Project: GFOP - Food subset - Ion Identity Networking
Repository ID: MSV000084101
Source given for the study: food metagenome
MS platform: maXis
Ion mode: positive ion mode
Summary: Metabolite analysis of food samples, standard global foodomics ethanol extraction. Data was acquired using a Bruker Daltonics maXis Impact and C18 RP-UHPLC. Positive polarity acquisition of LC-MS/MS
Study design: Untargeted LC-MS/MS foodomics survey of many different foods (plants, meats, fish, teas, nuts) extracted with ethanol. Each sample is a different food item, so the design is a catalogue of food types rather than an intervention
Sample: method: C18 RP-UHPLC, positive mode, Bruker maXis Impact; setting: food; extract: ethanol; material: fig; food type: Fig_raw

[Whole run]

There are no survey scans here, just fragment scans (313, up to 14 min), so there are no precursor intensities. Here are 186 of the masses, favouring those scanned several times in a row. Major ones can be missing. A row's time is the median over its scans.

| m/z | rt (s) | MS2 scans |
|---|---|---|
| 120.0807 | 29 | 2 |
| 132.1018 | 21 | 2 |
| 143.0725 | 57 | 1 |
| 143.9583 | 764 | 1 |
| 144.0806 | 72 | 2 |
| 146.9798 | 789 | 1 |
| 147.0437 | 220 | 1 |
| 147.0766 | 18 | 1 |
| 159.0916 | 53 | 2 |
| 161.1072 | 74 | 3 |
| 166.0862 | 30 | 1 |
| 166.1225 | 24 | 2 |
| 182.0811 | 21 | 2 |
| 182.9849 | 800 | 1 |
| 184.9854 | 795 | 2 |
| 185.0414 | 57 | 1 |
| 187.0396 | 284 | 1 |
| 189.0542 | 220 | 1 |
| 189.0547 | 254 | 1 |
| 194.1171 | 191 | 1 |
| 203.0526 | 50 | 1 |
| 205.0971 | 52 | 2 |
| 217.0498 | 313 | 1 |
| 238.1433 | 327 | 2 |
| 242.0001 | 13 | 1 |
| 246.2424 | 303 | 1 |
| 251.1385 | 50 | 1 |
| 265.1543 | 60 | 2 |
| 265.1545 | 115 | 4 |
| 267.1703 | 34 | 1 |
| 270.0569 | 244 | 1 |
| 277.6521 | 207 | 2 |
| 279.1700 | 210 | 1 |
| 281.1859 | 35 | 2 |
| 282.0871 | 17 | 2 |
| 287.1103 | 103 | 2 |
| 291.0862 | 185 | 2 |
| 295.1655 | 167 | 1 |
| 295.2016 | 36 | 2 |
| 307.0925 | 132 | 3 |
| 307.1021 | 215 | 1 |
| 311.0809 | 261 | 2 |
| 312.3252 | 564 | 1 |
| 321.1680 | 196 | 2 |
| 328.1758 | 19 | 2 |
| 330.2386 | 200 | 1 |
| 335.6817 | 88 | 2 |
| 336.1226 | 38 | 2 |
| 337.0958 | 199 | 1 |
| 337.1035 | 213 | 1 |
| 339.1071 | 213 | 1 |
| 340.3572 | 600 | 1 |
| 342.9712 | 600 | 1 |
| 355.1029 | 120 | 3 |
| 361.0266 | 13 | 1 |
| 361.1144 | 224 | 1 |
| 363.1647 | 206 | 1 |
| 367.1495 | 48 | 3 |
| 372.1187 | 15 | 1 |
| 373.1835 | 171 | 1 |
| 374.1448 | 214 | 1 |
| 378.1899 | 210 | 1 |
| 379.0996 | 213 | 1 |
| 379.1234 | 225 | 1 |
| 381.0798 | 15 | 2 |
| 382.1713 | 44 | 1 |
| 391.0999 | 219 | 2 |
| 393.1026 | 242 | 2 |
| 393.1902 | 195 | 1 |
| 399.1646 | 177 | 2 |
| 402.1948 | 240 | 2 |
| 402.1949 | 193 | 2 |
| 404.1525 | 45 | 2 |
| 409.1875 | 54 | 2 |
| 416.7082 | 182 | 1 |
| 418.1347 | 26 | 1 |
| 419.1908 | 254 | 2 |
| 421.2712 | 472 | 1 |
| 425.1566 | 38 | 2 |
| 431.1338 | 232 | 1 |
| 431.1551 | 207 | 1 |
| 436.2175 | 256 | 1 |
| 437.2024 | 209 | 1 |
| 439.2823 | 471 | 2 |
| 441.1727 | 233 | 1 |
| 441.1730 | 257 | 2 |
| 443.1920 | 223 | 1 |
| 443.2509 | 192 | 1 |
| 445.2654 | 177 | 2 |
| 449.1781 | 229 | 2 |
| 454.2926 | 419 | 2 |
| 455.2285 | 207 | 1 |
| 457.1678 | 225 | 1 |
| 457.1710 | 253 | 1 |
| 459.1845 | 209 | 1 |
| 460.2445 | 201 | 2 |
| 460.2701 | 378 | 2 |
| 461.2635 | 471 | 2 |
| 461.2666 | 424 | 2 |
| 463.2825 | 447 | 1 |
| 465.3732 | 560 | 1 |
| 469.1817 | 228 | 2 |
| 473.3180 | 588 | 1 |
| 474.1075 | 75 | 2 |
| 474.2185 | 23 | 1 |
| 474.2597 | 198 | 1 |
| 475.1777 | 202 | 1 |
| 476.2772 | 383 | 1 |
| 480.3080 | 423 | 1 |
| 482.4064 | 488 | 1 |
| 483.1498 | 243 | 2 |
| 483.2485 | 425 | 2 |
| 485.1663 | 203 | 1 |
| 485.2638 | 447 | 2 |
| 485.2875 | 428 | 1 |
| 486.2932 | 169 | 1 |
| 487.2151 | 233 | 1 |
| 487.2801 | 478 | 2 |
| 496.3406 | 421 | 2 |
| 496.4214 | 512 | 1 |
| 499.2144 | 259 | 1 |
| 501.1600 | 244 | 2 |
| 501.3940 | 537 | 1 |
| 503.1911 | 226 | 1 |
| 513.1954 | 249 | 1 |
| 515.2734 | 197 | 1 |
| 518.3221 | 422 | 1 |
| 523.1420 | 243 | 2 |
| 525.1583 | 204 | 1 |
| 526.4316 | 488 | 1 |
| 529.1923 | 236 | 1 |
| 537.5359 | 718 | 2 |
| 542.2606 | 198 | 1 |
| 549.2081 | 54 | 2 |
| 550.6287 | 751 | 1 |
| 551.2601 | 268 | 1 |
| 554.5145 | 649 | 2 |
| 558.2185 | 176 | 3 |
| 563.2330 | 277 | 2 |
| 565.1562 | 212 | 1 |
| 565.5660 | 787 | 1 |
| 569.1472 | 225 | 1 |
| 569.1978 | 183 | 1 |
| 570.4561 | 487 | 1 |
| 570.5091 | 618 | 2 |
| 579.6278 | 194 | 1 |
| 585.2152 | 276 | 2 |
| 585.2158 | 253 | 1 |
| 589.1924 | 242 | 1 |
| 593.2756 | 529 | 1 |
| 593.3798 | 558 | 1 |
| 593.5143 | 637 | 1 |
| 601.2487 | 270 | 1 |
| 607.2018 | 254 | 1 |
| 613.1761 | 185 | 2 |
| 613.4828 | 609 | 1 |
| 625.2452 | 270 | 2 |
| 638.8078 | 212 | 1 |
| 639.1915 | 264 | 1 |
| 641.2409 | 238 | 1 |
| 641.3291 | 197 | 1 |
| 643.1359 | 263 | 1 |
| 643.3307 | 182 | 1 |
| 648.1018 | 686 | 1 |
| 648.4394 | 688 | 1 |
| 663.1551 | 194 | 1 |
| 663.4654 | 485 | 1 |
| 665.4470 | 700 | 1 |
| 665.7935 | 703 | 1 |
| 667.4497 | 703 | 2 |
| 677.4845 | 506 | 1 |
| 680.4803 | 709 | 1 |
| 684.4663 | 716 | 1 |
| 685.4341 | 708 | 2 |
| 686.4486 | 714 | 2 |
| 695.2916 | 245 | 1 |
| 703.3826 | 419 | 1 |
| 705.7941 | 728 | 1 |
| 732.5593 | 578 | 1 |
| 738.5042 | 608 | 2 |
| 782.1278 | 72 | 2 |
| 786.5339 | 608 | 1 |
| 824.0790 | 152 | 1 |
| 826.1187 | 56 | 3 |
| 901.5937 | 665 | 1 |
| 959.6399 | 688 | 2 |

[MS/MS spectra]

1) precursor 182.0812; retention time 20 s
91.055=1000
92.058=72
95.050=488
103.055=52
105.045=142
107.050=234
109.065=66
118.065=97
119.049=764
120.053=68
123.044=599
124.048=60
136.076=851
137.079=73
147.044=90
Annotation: Tyrosine, C9H11NO3, [M+H]+, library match (level 2). SMILES NC(Cc1ccc(O)cc1)C(=O)O Stereochemistry is not determined.
Peak assignments:
- 91.055: C7H7+ benzyl/tropylium
- 95.050: C6H7O+ (loss of C3H5NO2)
- 103.055: C8H7+ (loss of CH5NO3)
- 107.050: C7H7O+ hydroxybenzyl
- 109.065: C7H9O+ (loss of C2H3NO2)
- 118.065: C8H8N+ (loss of CH2O2 + H2O)
- 119.049: C8H7O+ (loss of CH5NO2)
- 123.044: C7H7O2+ (loss of C2H5NO)
- 136.076: C8H10NO+ tyrosine immonium
- 147.044: C9H7O2+ (loss of H2O + NH3)

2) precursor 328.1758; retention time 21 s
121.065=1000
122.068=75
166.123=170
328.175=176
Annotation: Likely CN(C)CCc1ccc(OC2OC(CO)C(O)C(O)C2O)cc1 or a close isomer (C16H25NO6, [M+H]+). Estimated probability 0.72. Likely class: Organooxygen compounds.
Peak assignments:
- 121.065: C8H9O+
- 166.123: C10H16NO+ (loss of C6H10O5)
- 328.175: C16H26NO6+ (precursor)

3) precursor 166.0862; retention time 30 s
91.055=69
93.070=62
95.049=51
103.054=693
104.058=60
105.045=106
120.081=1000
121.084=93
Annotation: [M+H]+, C9H11NO2, NC(Cc1ccccc1)C(=O)O, Phenylalanine [level 2] Regioisomers cannot be ruled out by MS2. Belongs to Organic acids and derivatives / Carboxylic acids and derivatives.
Peak assignments:
- 91.055: C7H7+ benzyl/tropylium
- 93.070: C7H9+ (loss of C2H3NO2)
- 95.049: C6H7O+ (loss of C3H5NO)
- 103.054: C8H7+ (loss of CH5NO2)
- 120.081: C8H10N+ phenylalanine immonium

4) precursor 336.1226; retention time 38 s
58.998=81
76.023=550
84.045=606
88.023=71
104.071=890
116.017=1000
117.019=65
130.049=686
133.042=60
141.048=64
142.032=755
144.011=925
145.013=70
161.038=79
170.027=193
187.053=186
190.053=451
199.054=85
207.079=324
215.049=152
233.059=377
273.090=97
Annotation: Likely Glutathione ethyl ester, CCOC(=O)CNC(=O)C(CS)NC(=O)CCC(N)C(=O)O or a close isomer (C12H21N3O6S, [M+H]+). Estimated probability 0.78. Likely class: Carboxylic acids and derivatives.
Peak assignments:
- 84.045: C4H6NO+
- 104.071: C4H10NO2+
- 116.017: C4H6NOS+
- 130.049: C5H8NO3+
- 133.042: C4H9N2OS+
- 141.048: C6H9N2S+ (loss of C6H13NO6)
- 142.032: C6H8NOS+ (loss of C6H14N2O5)
- 144.011: C5H6NO2S+ (loss of C7H16N2O4)
- 161.038: C5H9N2O2S+ (loss of C7H13NO4)
- 170.027: C7H8NO2S+ (loss of C5H14N2O4)
- 187.053: C7H11N2O2S+ (loss of C5H11NO4)
- 190.053: C7H12NO3S+ (loss of C5H10N2O3)
- 199.054: C8H11N2O2S+ (loss of C4H11NO4)
- 207.079: C7H15N2O3S+ (loss of C5H7NO3)
- 215.049: C8H11N2O3S+ (loss of C4H11NO3)
- 233.059: C8H13N2O4S+ (loss of C4H9NO2)
- 273.090: C11H17N2O4S+ (loss of CH5NO2)

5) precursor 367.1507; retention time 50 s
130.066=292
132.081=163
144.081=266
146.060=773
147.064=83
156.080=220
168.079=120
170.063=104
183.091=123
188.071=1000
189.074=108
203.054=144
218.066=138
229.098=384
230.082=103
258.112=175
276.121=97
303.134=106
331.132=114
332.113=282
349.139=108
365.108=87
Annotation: Formula C17H22N2O7, ion [M+H]+. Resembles 1-beta-D-Glucopyranosyl-L-tryptophan (NC(Cc1cn(C2OC(CO)C(O)C(O)C2O)c2ccccc12)C(=O)O) but not peak for peak; possibly an isomer.
Peak assignments:
- 132.081: C9H10N+
- 144.081: C10H10N+
- 146.060: C9H8NO+
- 156.080: C11H10N+
- 168.079: C9H12O3+•
- 183.091: C12H11N2+ (loss of C5H12O7)
- 188.071: C11H10NO2+ (loss of C6H13NO5)
- 218.066: C8H12NO6+ (loss of C9H11NO)
- 229.098: C13H13N2O2+ (loss of C4H10O5)
- 230.082: C13H12NO3+ (loss of C4H11NO4)
- 258.112: C15H16NO3+ (loss of C2H7NO4)
- 303.134: C16H19N2O4+ (loss of CH2O2 + H2O)
- 332.113: C17H18NO6+ (loss of H2O + NH3)

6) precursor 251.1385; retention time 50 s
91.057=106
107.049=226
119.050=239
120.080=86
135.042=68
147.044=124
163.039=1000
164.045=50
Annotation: Tentatively Caffeoyl putrescin, NCCCCNC(=O)C=Cc1ccc(O)c(O)c1 or a related isomer (C13H18N2O3, [M+H]+). Estimated probability 0.59.
Peak assignments:
- 107.049: C7H7O+ (loss of C6H12N2O2)
- 119.050: C8H7O+ (loss of C5H12N2O2)
- 120.080: C8H10N+ (loss of C5H9NO3)
- 147.044: C9H7O2+ (loss of C4H12N2O)
- 163.039: C9H7O3+ (loss of C4H12N2)
Structure candidates for C13H18N2O3 [M+H]+, most likely first:
- Caffeoyl putrescin, NCCCCNC(=O)C=Cc1ccc(O)c(O)c1: 0.20
- something else: 0.80

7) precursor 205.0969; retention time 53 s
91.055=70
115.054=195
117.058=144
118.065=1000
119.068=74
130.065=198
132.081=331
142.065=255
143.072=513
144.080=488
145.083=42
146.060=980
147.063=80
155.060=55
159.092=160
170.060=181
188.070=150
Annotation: Level 2: Tryptophan | C11H12N2O2 | [M+H]+ | NC(Cc1c[nH]c2ccccc12)C(=O)O Isomers are not excluded.
Peak assignments:
- 91.055: C7H7+ (loss of C4H6N2O2)
- 115.054: C9H7+ (loss of C2H6N2O2)
- 118.065: C8H8N+ (loss of C3H5NO2)
- 130.065: C9H8N+ indolylmethyl (quinolinium)
- 132.081: C9H10N+ (loss of C2H3NO2)
- 142.065: C10H8N+ (loss of CH5NO2)
- 143.072: C10H9N+•
- 144.080: C10H10N+ (loss of CH3NO2)
- 146.060: C9H8NO+ (loss of C2H5NO)
- 159.092: C10H11N2+ tryptophan immonium
- 170.060: C11H8NO+ (loss of H2O + NH3)
- 188.070: C11H10NO2+ (loss of NH3)

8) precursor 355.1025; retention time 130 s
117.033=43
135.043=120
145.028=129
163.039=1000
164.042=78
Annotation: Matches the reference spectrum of Chlorogenic Acid. Formula C16H18O9, ion [M+H]+, structure O=C(C=Cc1ccc(O)c(O)c1)OC1CC(O)(C(=O)O)CC(O)C1O. Alternative with the same formula: Cryptochlorogenic acid (O=C(C=Cc1ccc(O)c(O)c1)OC1C(O)CC(O)(C(=O)O)CC1O). (Organic oxygen compounds / Organooxygen compounds).
Peak assignments:
- 117.033: C8H5O+
- 135.043: C8H7O2+
- 145.028: C9H5O2+
- 163.039: C9H7O3+ (loss of C7H12O6)

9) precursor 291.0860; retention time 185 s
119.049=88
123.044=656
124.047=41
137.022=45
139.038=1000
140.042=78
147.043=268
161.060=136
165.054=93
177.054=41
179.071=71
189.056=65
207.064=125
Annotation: Neutral formula C15H14O6 ([M+H]+); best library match epicatechin, SMILES Oc1cc(O)c2c(c1)OC(c1ccc(O)c(O)c1)C(O)C2. Ambiguous: 3`,4,4`,5,7-Pentahydroxyflavan (Oc1cc(O)c2c(c1)OC(c1ccc(O)c(O)c1)CC2O) fits too.
Peak assignments:
- 119.049: C8H7O+ (loss of C7H8O5)
- 123.044: C7H7O2+ (loss of C8H8O4)
- 139.038: C7H7O3+ (loss of C8H8O3)
- 161.060: C10H9O2+ (loss of C5H6O4)
- 165.054: C9H9O3+ (loss of C6H6O3)
- 177.054: C10H9O3+ (loss of C5H6O3)
- 179.071: C10H11O3+ (loss of C5H4O3)
- 207.064: C11H11O4+ (loss of C4H4O2)

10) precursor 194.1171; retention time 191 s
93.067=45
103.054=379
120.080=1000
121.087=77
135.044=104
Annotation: [M+H]+ of C11H15NO2; best candidate, uncertain: Ethyl L-phenylalanate, CCOC(=O)C(N)Cc1ccccc1. Estimated probability 0.63. Likely class: Carboxylic acids and derivatives.
Peak assignments:
- 103.054: C8H7+ (loss of C3H9NO2)
- 120.080: C8H10N+ (loss of C3H6O2)
- 135.044: C8H7O2+ (loss of C3H9N)
Structure candidates for C11H15NO2 [M+H]+, most likely first:
- Ethyl L-phenylalanate, CCOC(=O)C(N)Cc1ccccc1: 0.63
- something else: 0.37

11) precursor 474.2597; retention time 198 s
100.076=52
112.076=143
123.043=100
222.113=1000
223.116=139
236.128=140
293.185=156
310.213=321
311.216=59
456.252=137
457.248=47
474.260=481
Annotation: Tentatively NCCCN(CCCCNC(=O)CCc1ccc(O)c(O)c1)C(=O)CCc1ccc(O)c(O)c1 or a related isomer (C25H35N3O6, [M+H]+). Estimated probability 0.52. Likely class: Phenols.
Peak assignments:
- 100.076: C5H10NO+
- 112.076: C6H10NO+
- 123.043: C7H7O2+
- 222.113: C12H16NO3+
- 236.128: C13H18NO3+
- 293.185: C16H25N2O3+ (loss of C9H11NO3)
- 310.213: C16H28N3O3+ (loss of C9H8O3)
- 474.260: C25H36N3O6+ (precursor)
Structure candidates for C25H35N3O6 [M+H]+, most likely first:
- NCCCN(CCCCNC(=O)CCc1ccc(O)c(O)c1)C(=O)CCc1ccc(O)c(O)c1: 0.20
- Di-dihydrocaffeoyl spermidine, O=C(CCc1ccc(O)c(O)c1)NCCCCNCCCNC(=O)CCc1ccc(O)c(O)c1: 0.17
- NCCCNCCCCN(C(=O)CCc1ccc(O)c(O)c1)C(=O)CCc1ccc(O)c(O)c1: 0.10
- NCCCCN(CCCNC(=O)CCc1ccc(O)c(O)c1)C(=O)CCc1ccc(O)c(O)c1: 0.10
- something else: 0.43

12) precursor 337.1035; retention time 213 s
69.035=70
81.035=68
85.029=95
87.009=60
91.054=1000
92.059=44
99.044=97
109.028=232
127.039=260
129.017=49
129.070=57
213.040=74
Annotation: Tentatively p-Hydroxyphenethyl trans-ferulate, COc1cc(C=CC(=O)OCCc2ccc(O)cc2)ccc1O or a related isomer (C18H18O5, [M+Na]+). This scan alone may not settle the call. Estimated probability 0.68.
Peak assignments:
- 85.029: C4H5O2+
- 91.054: C7H7+
- 99.044: C5H7O2+
- 109.028: C6H5O2+
- 127.039: C6H7O3+
- 129.017: C5H5O4+
- 129.070: C10H9+
Structure candidates for C18H18O5 [M+Na]+, most likely first:
- p-Hydroxyphenethyl trans-ferulate, COc1cc(C=CC(=O)OCCc2ccc(O)cc2)ccc1O: 0.10
- something else: 0.90

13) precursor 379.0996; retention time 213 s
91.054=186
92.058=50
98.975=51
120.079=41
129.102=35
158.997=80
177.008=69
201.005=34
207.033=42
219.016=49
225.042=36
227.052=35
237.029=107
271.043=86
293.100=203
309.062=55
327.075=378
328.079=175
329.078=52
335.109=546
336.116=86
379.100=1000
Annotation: Tentatively O=C(O)CC(=O)OCC1OC(OCc2ccccc2)C(O)C(O)C1O or a related isomer (C16H20O9, [M+Na]+). Estimated probability 0.66.
Peak assignments:
- 91.054: C7H7+
- 227.052: C8H12NaO6+ (loss of C8H8O3)
- 271.043: C9H12NaO8+ (loss of C7H8O)
- 293.100: C13H18NaO6+ (loss of C3H2O3)
- 335.109: C15H20NaO7+ (loss of CO2)
- 379.100: C16H20NaO9+ (precursor)

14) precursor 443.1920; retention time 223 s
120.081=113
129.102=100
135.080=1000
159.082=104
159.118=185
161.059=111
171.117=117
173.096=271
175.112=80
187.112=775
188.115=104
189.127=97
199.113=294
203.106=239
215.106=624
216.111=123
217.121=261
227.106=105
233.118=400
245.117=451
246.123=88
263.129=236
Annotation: Level 2: C21H30O10 | [M+H]+ | CC(C=CC1(O)C(C)=CC(=O)CC1(C)COC1OC(CO)C(O)C(O)C1O)=CC(=O)O Stereochemistry is not determined. Belongs to Lipids and lipid-like molecules > Prenol lipids.
Peak assignments:
- 135.080: C9H11O+
- 171.117: C13H15+
- 173.096: C12H13O+
- 175.112: C12H15O+
- 187.112: C13H15O+
- 189.127: C13H17O+
- 203.106: C13H15O2+
- 215.106: C14H15O2+
- 217.121: C14H17O2+
- 227.106: C15H15O2+
- 233.118: C14H17O3+
- 245.117: C15H17O3+ (loss of C6H14O7)
- 263.129: C15H19O4+ (loss of C6H12O6)

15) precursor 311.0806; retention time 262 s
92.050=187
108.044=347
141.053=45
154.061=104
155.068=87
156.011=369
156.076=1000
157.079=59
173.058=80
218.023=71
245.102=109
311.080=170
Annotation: [M+H]+ of C12H14N4O4S, probably Sulfadimethoxine, COc1cc(NS(=O)(=O)c2ccc(N)cc2)nc(OC)n1. Estimated probability 0.79. Likely class: Benzene and substituted derivatives.
Peak assignments:
- 92.050: C6H6N+
- 108.044: C6H6NO+
- 154.061: C6H8N3O2+ (loss of C6H7NO2S)
- 156.011: C6H6NO2S+ (loss of C6H9N3O2)
- 156.076: C6H10N3O2+ (loss of C6H5NO2S)
- 218.023: C6H8N3O4S+ (loss of C6H7N)
- 245.102: C12H13N4O2+ (loss of H2O2S)
- 311.080: C12H15N4O4S+ (precursor)
Structure candidates for C12H14N4O4S [M+H]+, most likely first:
- Sulfadimethoxine, COc1cc(NS(=O)(=O)c2ccc(N)cc2)nc(OC)n1: 0.79
- sulphamoprine, COc1cc(OC)nc(NS(=O)(=O)c2ccc(N)cc2)n1: 0.09
- Sulfadoxine, COc1ncnc(NS(=O)(=O)c2ccc(N)cc2)c1OC: 0.05
- something else: 0.07

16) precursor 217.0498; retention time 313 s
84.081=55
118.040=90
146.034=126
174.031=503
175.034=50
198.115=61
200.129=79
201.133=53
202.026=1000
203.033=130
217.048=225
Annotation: Likely Bergapten, COc1c2ccoc2cc2oc(=O)ccc12 or a close isomer (C12H8O4, [M+H]+). Estimated probability 0.74. Likely class: Coumarins and derivatives.
Peak assignments:
- 174.031: C10H6O3+•
- 202.026: C11H6O4+•
- 217.048: C12H9O4+ (precursor)
Structure candidates for C12H8O4 [M+H]+, most likely first:
- Bergapten, COc1c2ccoc2cc2oc(=O)ccc12: 0.46
- methoxsalen, COc1c2occc2cc2ccc(=O)oc12: 0.06
- 4-methoxyfuro[2,3-f]chromen-7-one, COc1cc2oc(=O)ccc2c2occc12: 0.06
- something else: 0.42

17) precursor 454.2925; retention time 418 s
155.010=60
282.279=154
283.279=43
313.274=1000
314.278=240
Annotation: Level 3: LPE 16:0 | C21H44NO7P | [M+H]+.
Peak assignments:
- 155.010: C3H8O5P+
- 282.279: C18H36NO+ (loss of C3H9O6P)
- 313.274: C19H37O3+ (loss of C2H8NO4P)

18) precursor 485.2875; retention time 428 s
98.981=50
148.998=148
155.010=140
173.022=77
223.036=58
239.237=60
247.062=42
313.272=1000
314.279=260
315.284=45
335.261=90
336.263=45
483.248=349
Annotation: Likely the lipid LPG 16:0 (C22H45O9P, [M+H]+). This scan alone may not settle the call. Estimated probability 0.78.
Peak assignments:
- 155.010: C3H8O5P+
- 223.036: C7H12O6P+
- 239.237: C16H31O+
- 313.272: C19H37O3+ (loss of C3H9O6P)

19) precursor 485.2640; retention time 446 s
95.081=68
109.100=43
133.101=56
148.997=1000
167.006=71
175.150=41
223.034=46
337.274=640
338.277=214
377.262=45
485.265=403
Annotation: Tentatively CCCCCC=CCC=CCCCCCCCC(=O)OCC(O)COP(=O)(O)OCC or a related isomer (C23H43O7P, [M+Na]+). Estimated probability 0.52.
Peak assignments:
- 133.101: C10H13+
- 148.997: C2H7NaO4P+
- 223.034: C5H13NaO6P+
- 337.274: C21H37O3+ (loss of C2H6NaO4P)
- 485.265: C23H43NaO7P+ (precursor)
Structure candidates for C23H43O7P [M+Na]+, most likely first:
- CCCCCC=CCC=CCCCCCCCC(=O)OCC(O)COP(=O)(O)OCC: 0.35
- CCCCCC=CCC=CCCCCCCCC(=O)OCC(O)COP(=O)(OC)OC (in silico): 0.07
- something else: 0.58

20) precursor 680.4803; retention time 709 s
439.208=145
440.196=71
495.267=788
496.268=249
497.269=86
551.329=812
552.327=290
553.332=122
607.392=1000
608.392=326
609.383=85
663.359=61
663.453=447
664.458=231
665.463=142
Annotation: [M+NH4]+ of C42H63O4P, probably Tris(2,4-di-tert-butylphenyl)phosphate, CC(C)(C)c1ccc(OP(=O)(Oc2ccc(C(C)(C)C)cc2C(C)(C)C)Oc2ccc(C(C)(C)C)cc2C(C)(C)C)c(C(C)(C)C)c1. Estimated probability 0.80.
Peak assignments:
- 440.196: C25H31NO4P+
- 495.267: C30H40O4P+ (loss of C12H27N)
- 551.329: C34H48O4P+ (loss of C8H19N)
- 607.392: C38H56O4P+ (loss of C4H11N)
- 663.453: C42H64O4P+ (loss of NH3)
- 664.458: C42H65O4P+•
Structure candidates for C42H63O4P [M+NH4]+, most likely first:
- Tris(2,4-di-tert-butylphenyl)phosphate, CC(C)(C)c1ccc(OP(=O)(Oc2ccc(C(C)(C)C)cc2C(C)(C)C)Oc2ccc(C(C)(C)C)cc2C(C)(C)C)c(C(C)(C)C)c1: 0.80
- something else: 0.20

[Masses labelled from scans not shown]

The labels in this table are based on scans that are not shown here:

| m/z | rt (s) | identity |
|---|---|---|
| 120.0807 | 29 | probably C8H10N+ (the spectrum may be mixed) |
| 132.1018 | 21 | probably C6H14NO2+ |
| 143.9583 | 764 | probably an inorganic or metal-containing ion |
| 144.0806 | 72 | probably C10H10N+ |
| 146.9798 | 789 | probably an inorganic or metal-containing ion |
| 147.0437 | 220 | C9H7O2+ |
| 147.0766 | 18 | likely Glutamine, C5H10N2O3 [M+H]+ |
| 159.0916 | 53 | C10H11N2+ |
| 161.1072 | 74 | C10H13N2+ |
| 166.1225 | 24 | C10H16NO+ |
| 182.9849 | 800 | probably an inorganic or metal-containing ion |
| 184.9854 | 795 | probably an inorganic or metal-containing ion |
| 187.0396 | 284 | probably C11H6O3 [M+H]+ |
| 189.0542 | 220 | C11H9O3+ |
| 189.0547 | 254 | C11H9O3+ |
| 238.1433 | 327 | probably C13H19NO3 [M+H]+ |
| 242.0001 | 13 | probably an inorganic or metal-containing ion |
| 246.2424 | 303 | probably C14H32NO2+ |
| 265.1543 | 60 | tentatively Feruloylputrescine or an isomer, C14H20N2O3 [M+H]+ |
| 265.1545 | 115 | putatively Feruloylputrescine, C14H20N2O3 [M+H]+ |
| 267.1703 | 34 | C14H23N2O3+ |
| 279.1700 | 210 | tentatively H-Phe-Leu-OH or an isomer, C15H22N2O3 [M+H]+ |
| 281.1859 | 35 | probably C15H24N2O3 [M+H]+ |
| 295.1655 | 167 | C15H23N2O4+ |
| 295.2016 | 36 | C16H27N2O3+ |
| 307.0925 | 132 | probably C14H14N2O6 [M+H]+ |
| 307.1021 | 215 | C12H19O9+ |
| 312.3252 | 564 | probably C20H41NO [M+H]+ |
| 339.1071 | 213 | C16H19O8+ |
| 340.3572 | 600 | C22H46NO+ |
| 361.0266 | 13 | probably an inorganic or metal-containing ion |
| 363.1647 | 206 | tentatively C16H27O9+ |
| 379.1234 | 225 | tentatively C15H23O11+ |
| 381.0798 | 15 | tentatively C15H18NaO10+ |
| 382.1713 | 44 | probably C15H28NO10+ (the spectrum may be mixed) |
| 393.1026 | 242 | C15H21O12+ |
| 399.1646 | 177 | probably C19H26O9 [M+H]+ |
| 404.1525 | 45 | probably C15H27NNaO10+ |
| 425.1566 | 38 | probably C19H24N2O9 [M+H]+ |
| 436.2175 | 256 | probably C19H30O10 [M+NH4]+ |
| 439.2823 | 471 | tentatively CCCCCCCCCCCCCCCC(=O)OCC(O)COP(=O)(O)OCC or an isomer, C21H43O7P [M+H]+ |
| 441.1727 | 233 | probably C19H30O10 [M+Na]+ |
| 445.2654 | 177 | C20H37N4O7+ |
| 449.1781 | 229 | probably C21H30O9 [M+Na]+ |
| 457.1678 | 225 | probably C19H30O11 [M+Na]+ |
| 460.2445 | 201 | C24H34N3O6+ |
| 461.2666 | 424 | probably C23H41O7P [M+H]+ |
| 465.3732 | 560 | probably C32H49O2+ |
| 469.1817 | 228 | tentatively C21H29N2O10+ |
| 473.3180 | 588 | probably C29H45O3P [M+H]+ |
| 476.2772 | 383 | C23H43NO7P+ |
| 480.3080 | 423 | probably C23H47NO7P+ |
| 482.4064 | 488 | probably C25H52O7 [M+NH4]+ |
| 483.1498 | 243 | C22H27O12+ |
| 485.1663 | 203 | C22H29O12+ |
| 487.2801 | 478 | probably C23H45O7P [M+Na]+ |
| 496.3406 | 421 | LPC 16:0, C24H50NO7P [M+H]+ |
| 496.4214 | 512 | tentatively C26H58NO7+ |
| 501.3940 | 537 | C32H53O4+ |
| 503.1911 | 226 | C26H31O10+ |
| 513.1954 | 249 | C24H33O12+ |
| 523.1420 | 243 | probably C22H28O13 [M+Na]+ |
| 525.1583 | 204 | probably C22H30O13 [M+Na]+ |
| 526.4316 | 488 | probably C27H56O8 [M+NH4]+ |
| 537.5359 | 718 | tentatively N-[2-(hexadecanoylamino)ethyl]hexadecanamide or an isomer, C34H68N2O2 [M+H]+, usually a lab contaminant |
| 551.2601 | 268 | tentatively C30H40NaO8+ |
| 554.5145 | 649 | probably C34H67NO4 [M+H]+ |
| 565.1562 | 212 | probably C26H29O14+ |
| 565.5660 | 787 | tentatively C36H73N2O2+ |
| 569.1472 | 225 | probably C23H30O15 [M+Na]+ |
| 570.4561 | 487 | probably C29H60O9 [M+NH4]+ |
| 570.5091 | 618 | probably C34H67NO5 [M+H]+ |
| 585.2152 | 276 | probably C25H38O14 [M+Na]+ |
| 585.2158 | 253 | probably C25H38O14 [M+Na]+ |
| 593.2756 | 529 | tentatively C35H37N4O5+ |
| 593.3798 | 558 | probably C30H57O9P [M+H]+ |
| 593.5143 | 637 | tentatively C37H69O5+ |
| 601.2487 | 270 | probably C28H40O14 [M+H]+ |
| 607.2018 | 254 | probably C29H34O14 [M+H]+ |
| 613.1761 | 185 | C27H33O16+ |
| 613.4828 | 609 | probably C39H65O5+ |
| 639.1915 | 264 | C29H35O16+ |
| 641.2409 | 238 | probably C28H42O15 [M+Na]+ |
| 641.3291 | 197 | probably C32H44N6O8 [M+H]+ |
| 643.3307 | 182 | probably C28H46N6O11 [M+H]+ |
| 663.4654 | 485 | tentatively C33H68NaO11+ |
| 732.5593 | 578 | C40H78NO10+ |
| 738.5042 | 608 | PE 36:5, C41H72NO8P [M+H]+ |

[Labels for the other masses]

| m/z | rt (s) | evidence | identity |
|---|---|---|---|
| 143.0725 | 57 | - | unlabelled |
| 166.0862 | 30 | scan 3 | putatively Phenylalanine, C9H11NO2 [M+H]+ |
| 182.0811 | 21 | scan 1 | putatively Tyrosine, C9H11NO3 [M+H]+ |
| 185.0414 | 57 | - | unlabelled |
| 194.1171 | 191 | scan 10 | tentatively Ethyl L-phenylalanate, C11H15NO2 [M+H]+ |
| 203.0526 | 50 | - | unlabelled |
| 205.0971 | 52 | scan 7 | putatively Tryptophan, C11H12N2O2 [M+H]+ |
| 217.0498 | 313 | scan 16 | likely Bergapten or an isomer, C12H8O4 [M+H]+ |
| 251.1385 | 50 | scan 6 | tentatively Caffeoyl putrescin or an isomer, C13H18N2O3 [M+H]+ |
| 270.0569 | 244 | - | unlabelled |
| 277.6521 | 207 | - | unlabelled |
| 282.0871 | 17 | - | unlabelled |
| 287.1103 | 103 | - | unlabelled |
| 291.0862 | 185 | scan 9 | putatively epicatechin or an isomer, C15H14O6 [M+H]+ |
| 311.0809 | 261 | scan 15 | likely Sulfadimethoxine, C12H14N4O4S [M+H]+, often an added standard |
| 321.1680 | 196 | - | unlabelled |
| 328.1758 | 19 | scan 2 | likely CN(C)CCc1ccc(OC2OC(CO)C(O)C(O)C2O)cc1 or an isomer, C16H25NO6 [M+H]+ |
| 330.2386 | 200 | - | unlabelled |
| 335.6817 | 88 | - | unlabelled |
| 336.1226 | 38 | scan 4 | likely Glutathione ethyl ester or an isomer, C12H21N3O6S [M+H]+ |
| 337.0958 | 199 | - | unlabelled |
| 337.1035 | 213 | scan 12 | tentatively p-Hydroxyphenethyl trans-ferulate or an isomer, C18H18O5 [M+Na]+ |
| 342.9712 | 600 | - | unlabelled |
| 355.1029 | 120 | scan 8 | putatively Chlorogenic Acid or an isomer, C16H18O9 [M+H]+ |
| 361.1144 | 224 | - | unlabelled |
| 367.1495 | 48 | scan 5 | tentatively 1-beta-D-Glucopyranosyl-L-tryptophan or an isomer, C17H22N2O7 [M+H]+ |
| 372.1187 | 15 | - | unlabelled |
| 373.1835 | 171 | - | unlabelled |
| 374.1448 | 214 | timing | probably [M+NH4]+ of the molecule that gives 379.0996 (tentatively O=C(O)CC(=O)OCC1OC(OCc2ccccc2)C(O)C(O)C1O or an isomer) |
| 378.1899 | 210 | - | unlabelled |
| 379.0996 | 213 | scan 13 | tentatively O=C(O)CC(=O)OCC1OC(OCc2ccccc2)C(O)C(O)C1O or an isomer, C16H20O9 [M+Na]+ |
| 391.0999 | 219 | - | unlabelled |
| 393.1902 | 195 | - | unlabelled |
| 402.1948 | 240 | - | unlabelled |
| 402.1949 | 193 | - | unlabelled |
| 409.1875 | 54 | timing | probably [2M+H]+ of the molecule that gives 205.0971 (putatively Tryptophan) |
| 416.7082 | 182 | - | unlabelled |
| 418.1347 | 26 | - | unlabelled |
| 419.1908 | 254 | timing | probably [M+H]+ of the molecule that gives 436.2175 (C19H30O10) |
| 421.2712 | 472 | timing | probably [M+H-H2O]+ of the molecule that gives 439.2823 (tentatively CCCCCCCCCCCCCCCC(=O)OCC(O)COP(=O)(O)OCC or an isomer) |
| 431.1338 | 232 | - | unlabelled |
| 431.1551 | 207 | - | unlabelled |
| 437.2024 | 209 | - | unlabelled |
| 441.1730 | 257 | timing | probably [M+Na]+ of the molecule that gives 436.2175 (C19H30O10) |
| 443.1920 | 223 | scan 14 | putatively CC(C=CC1(O)C(C)=CC(=O)CC1(C)COC1OC(CO)C(O)C(O)C1O)=CC(=O)O or an isomer, C21H30O10 [M+H]+ |
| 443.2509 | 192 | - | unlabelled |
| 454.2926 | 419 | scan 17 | LPE 16:0, C21H44NO7P [M+H]+ |
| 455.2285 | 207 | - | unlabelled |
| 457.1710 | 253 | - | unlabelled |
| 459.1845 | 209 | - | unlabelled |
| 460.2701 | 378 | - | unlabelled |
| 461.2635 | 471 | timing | probably [M+Na]+ of the molecule that gives 439.2823 (tentatively CCCCCCCCCCCCCCCC(=O)OCC(O)COP(=O)(O)OCC or an isomer) |
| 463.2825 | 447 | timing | probably [M+H]+ of the molecule that gives 485.2638 (tentatively CCCCCC=CCC=CCCCCCCCC(=O)OCC(O)COP(=O)(O)OCC or an isomer) |
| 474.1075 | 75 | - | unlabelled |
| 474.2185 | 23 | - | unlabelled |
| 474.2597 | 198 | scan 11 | tentatively NCCCN(CCCCNC(=O)CCc1ccc(O)c(O)c1)C(=O)CCc1ccc(O)c(O)c1 or an isomer, C25H35N3O6 [M+H]+ |
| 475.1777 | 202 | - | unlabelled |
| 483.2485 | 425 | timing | probably [M+Na]+ of the molecule that gives 461.2666 (C23H41O7P) |
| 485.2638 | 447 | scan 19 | tentatively CCCCCC=CCC=CCCCCCCCC(=O)OCC(O)COP(=O)(O)OCC or an isomer, C23H43O7P [M+Na]+ |
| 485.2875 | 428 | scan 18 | likely LPG 16:0, C22H45O9P [M+H]+ |
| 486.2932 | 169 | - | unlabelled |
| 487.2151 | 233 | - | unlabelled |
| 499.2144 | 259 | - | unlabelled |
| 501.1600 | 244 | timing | probably [M+H]+ of the molecule that gives 523.1420 (C22H28O13) |
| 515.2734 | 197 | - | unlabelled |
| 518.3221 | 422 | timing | probably [M+Na]+ of the molecule that gives 496.3406 (LPC 16:0) |
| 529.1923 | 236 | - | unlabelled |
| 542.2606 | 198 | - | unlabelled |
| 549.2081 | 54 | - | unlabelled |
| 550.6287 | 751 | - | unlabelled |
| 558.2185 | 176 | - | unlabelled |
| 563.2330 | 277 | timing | probably [M+H]+ of the molecule that gives 585.2152 (C25H38O14) |
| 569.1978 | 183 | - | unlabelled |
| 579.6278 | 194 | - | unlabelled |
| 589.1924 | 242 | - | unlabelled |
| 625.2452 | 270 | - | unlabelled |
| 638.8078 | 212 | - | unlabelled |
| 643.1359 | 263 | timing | probably [2M+Na]+ of the molecule that gives 311.0809 (likely Sulfadimethoxine), often an added standard |
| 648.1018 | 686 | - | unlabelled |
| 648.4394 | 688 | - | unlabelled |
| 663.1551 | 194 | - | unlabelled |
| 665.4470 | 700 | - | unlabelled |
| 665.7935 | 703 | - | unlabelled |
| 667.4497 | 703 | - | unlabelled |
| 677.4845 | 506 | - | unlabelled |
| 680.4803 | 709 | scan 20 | likely Tris(2,4-di-tert-butylphenyl)phosphate, C42H63O4P [M+NH4]+, usually a lab contaminant |
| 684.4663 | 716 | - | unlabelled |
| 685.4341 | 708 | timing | probably [M+Na]+ of the molecule that gives 680.4803 (likely Tris(2,4-di-tert-butylphenyl)phosphate), usually a lab contaminant |
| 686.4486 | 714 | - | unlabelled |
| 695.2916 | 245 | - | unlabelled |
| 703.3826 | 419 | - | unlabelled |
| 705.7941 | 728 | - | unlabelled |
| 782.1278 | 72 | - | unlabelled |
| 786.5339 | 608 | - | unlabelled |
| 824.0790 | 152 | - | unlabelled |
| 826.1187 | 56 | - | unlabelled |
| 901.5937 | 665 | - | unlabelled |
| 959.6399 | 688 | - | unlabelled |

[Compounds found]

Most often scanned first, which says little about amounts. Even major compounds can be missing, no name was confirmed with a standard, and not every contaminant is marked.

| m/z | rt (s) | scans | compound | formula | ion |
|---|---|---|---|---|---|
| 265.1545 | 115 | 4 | putatively Feruloylputrescine | C14H20N2O3 | [M+H]+ |
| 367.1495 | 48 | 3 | tentatively 1-beta-D-Glucopyranosyl-L-tryptophan or an isomer | C17H22N2O7 | [M+H]+ |
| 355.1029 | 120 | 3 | putatively Chlorogenic Acid or an isomer | C16H18O9 | [M+H]+ |
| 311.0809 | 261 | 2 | likely Sulfadimethoxine, often an added standard | C12H14N4O4S | [M+H]+ |
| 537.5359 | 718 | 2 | tentatively N-[2-(hexadecanoylamino)ethyl]hexadecanamide or an isomer, usually a lab contaminant | C34H68N2O2 | [M+H]+ |
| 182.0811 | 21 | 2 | putatively Tyrosine | C9H11NO3 | [M+H]+ |
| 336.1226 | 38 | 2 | likely Glutathione ethyl ester or an isomer | C12H21N3O6S | [M+H]+ |
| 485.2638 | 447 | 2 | tentatively CCCCCC=CCC=CCCCCCCCC(=O)OCC(O)COP(=O)(O)OCC or an isomer | C23H43O7P | [M+Na]+ |
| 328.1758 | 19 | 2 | likely CN(C)CCc1ccc(OC2OC(CO)C(O)C(O)C2O)cc1 or an isomer | C16H25NO6 | [M+H]+ |
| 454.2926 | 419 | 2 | LPE 16:0 | C21H44NO7P | [M+H]+ |
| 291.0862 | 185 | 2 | putatively epicatechin or an isomer | C15H14O6 | [M+H]+ |
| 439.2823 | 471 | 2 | tentatively CCCCCCCCCCCCCCCC(=O)OCC(O)COP(=O)(O)OCC or an isomer | C21H43O7P | [M+H]+ |
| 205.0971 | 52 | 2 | putatively Tryptophan | C11H12N2O2 | [M+H]+ |
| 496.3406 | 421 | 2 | LPC 16:0 | C24H50NO7P | [M+H]+ |
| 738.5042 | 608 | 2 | PE 36:5 | C41H72NO8P | [M+H]+ |
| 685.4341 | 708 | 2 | likely Tris(2,4-di-tert-butylphenyl)phosphate, usually a lab contaminant | C42H63O4P | probably [M+Na]+ |
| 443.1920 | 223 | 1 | putatively CC(C=CC1(O)C(C)=CC(=O)CC1(C)COC1OC(CO)C(O)C(O)C1O)=CC(=O)O or an isomer | C21H30O10 | [M+H]+ |
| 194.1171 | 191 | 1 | tentatively Ethyl L-phenylalanate | C11H15NO2 | [M+H]+ |
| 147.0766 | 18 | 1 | likely Glutamine | C5H10N2O3 | [M+H]+ |
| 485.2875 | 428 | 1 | likely LPG 16:0 | C22H45O9P | [M+H]+ |
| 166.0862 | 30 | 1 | putatively Phenylalanine | C9H11NO2 | [M+H]+ |
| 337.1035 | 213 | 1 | tentatively p-Hydroxyphenethyl trans-ferulate or an isomer | C18H18O5 | [M+Na]+ |
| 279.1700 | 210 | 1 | tentatively H-Phe-Leu-OH or an isomer | C15H22N2O3 | [M+H]+ |
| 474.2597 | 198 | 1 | tentatively NCCCN(CCCCNC(=O)CCc1ccc(O)c(O)c1)C(=O)CCc1ccc(O)c(O)c1 or an isomer | C25H35N3O6 | [M+H]+ |
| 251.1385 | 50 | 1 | tentatively Caffeoyl putrescin or an isomer | C13H18N2O3 | [M+H]+ |
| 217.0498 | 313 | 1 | likely Bergapten or an isomer | C12H8O4 | [M+H]+ |
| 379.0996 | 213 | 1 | tentatively O=C(O)CC(=O)OCC1OC(OCc2ccccc2)C(O)C(O)C1O or an isomer | C16H20O9 | [M+Na]+ |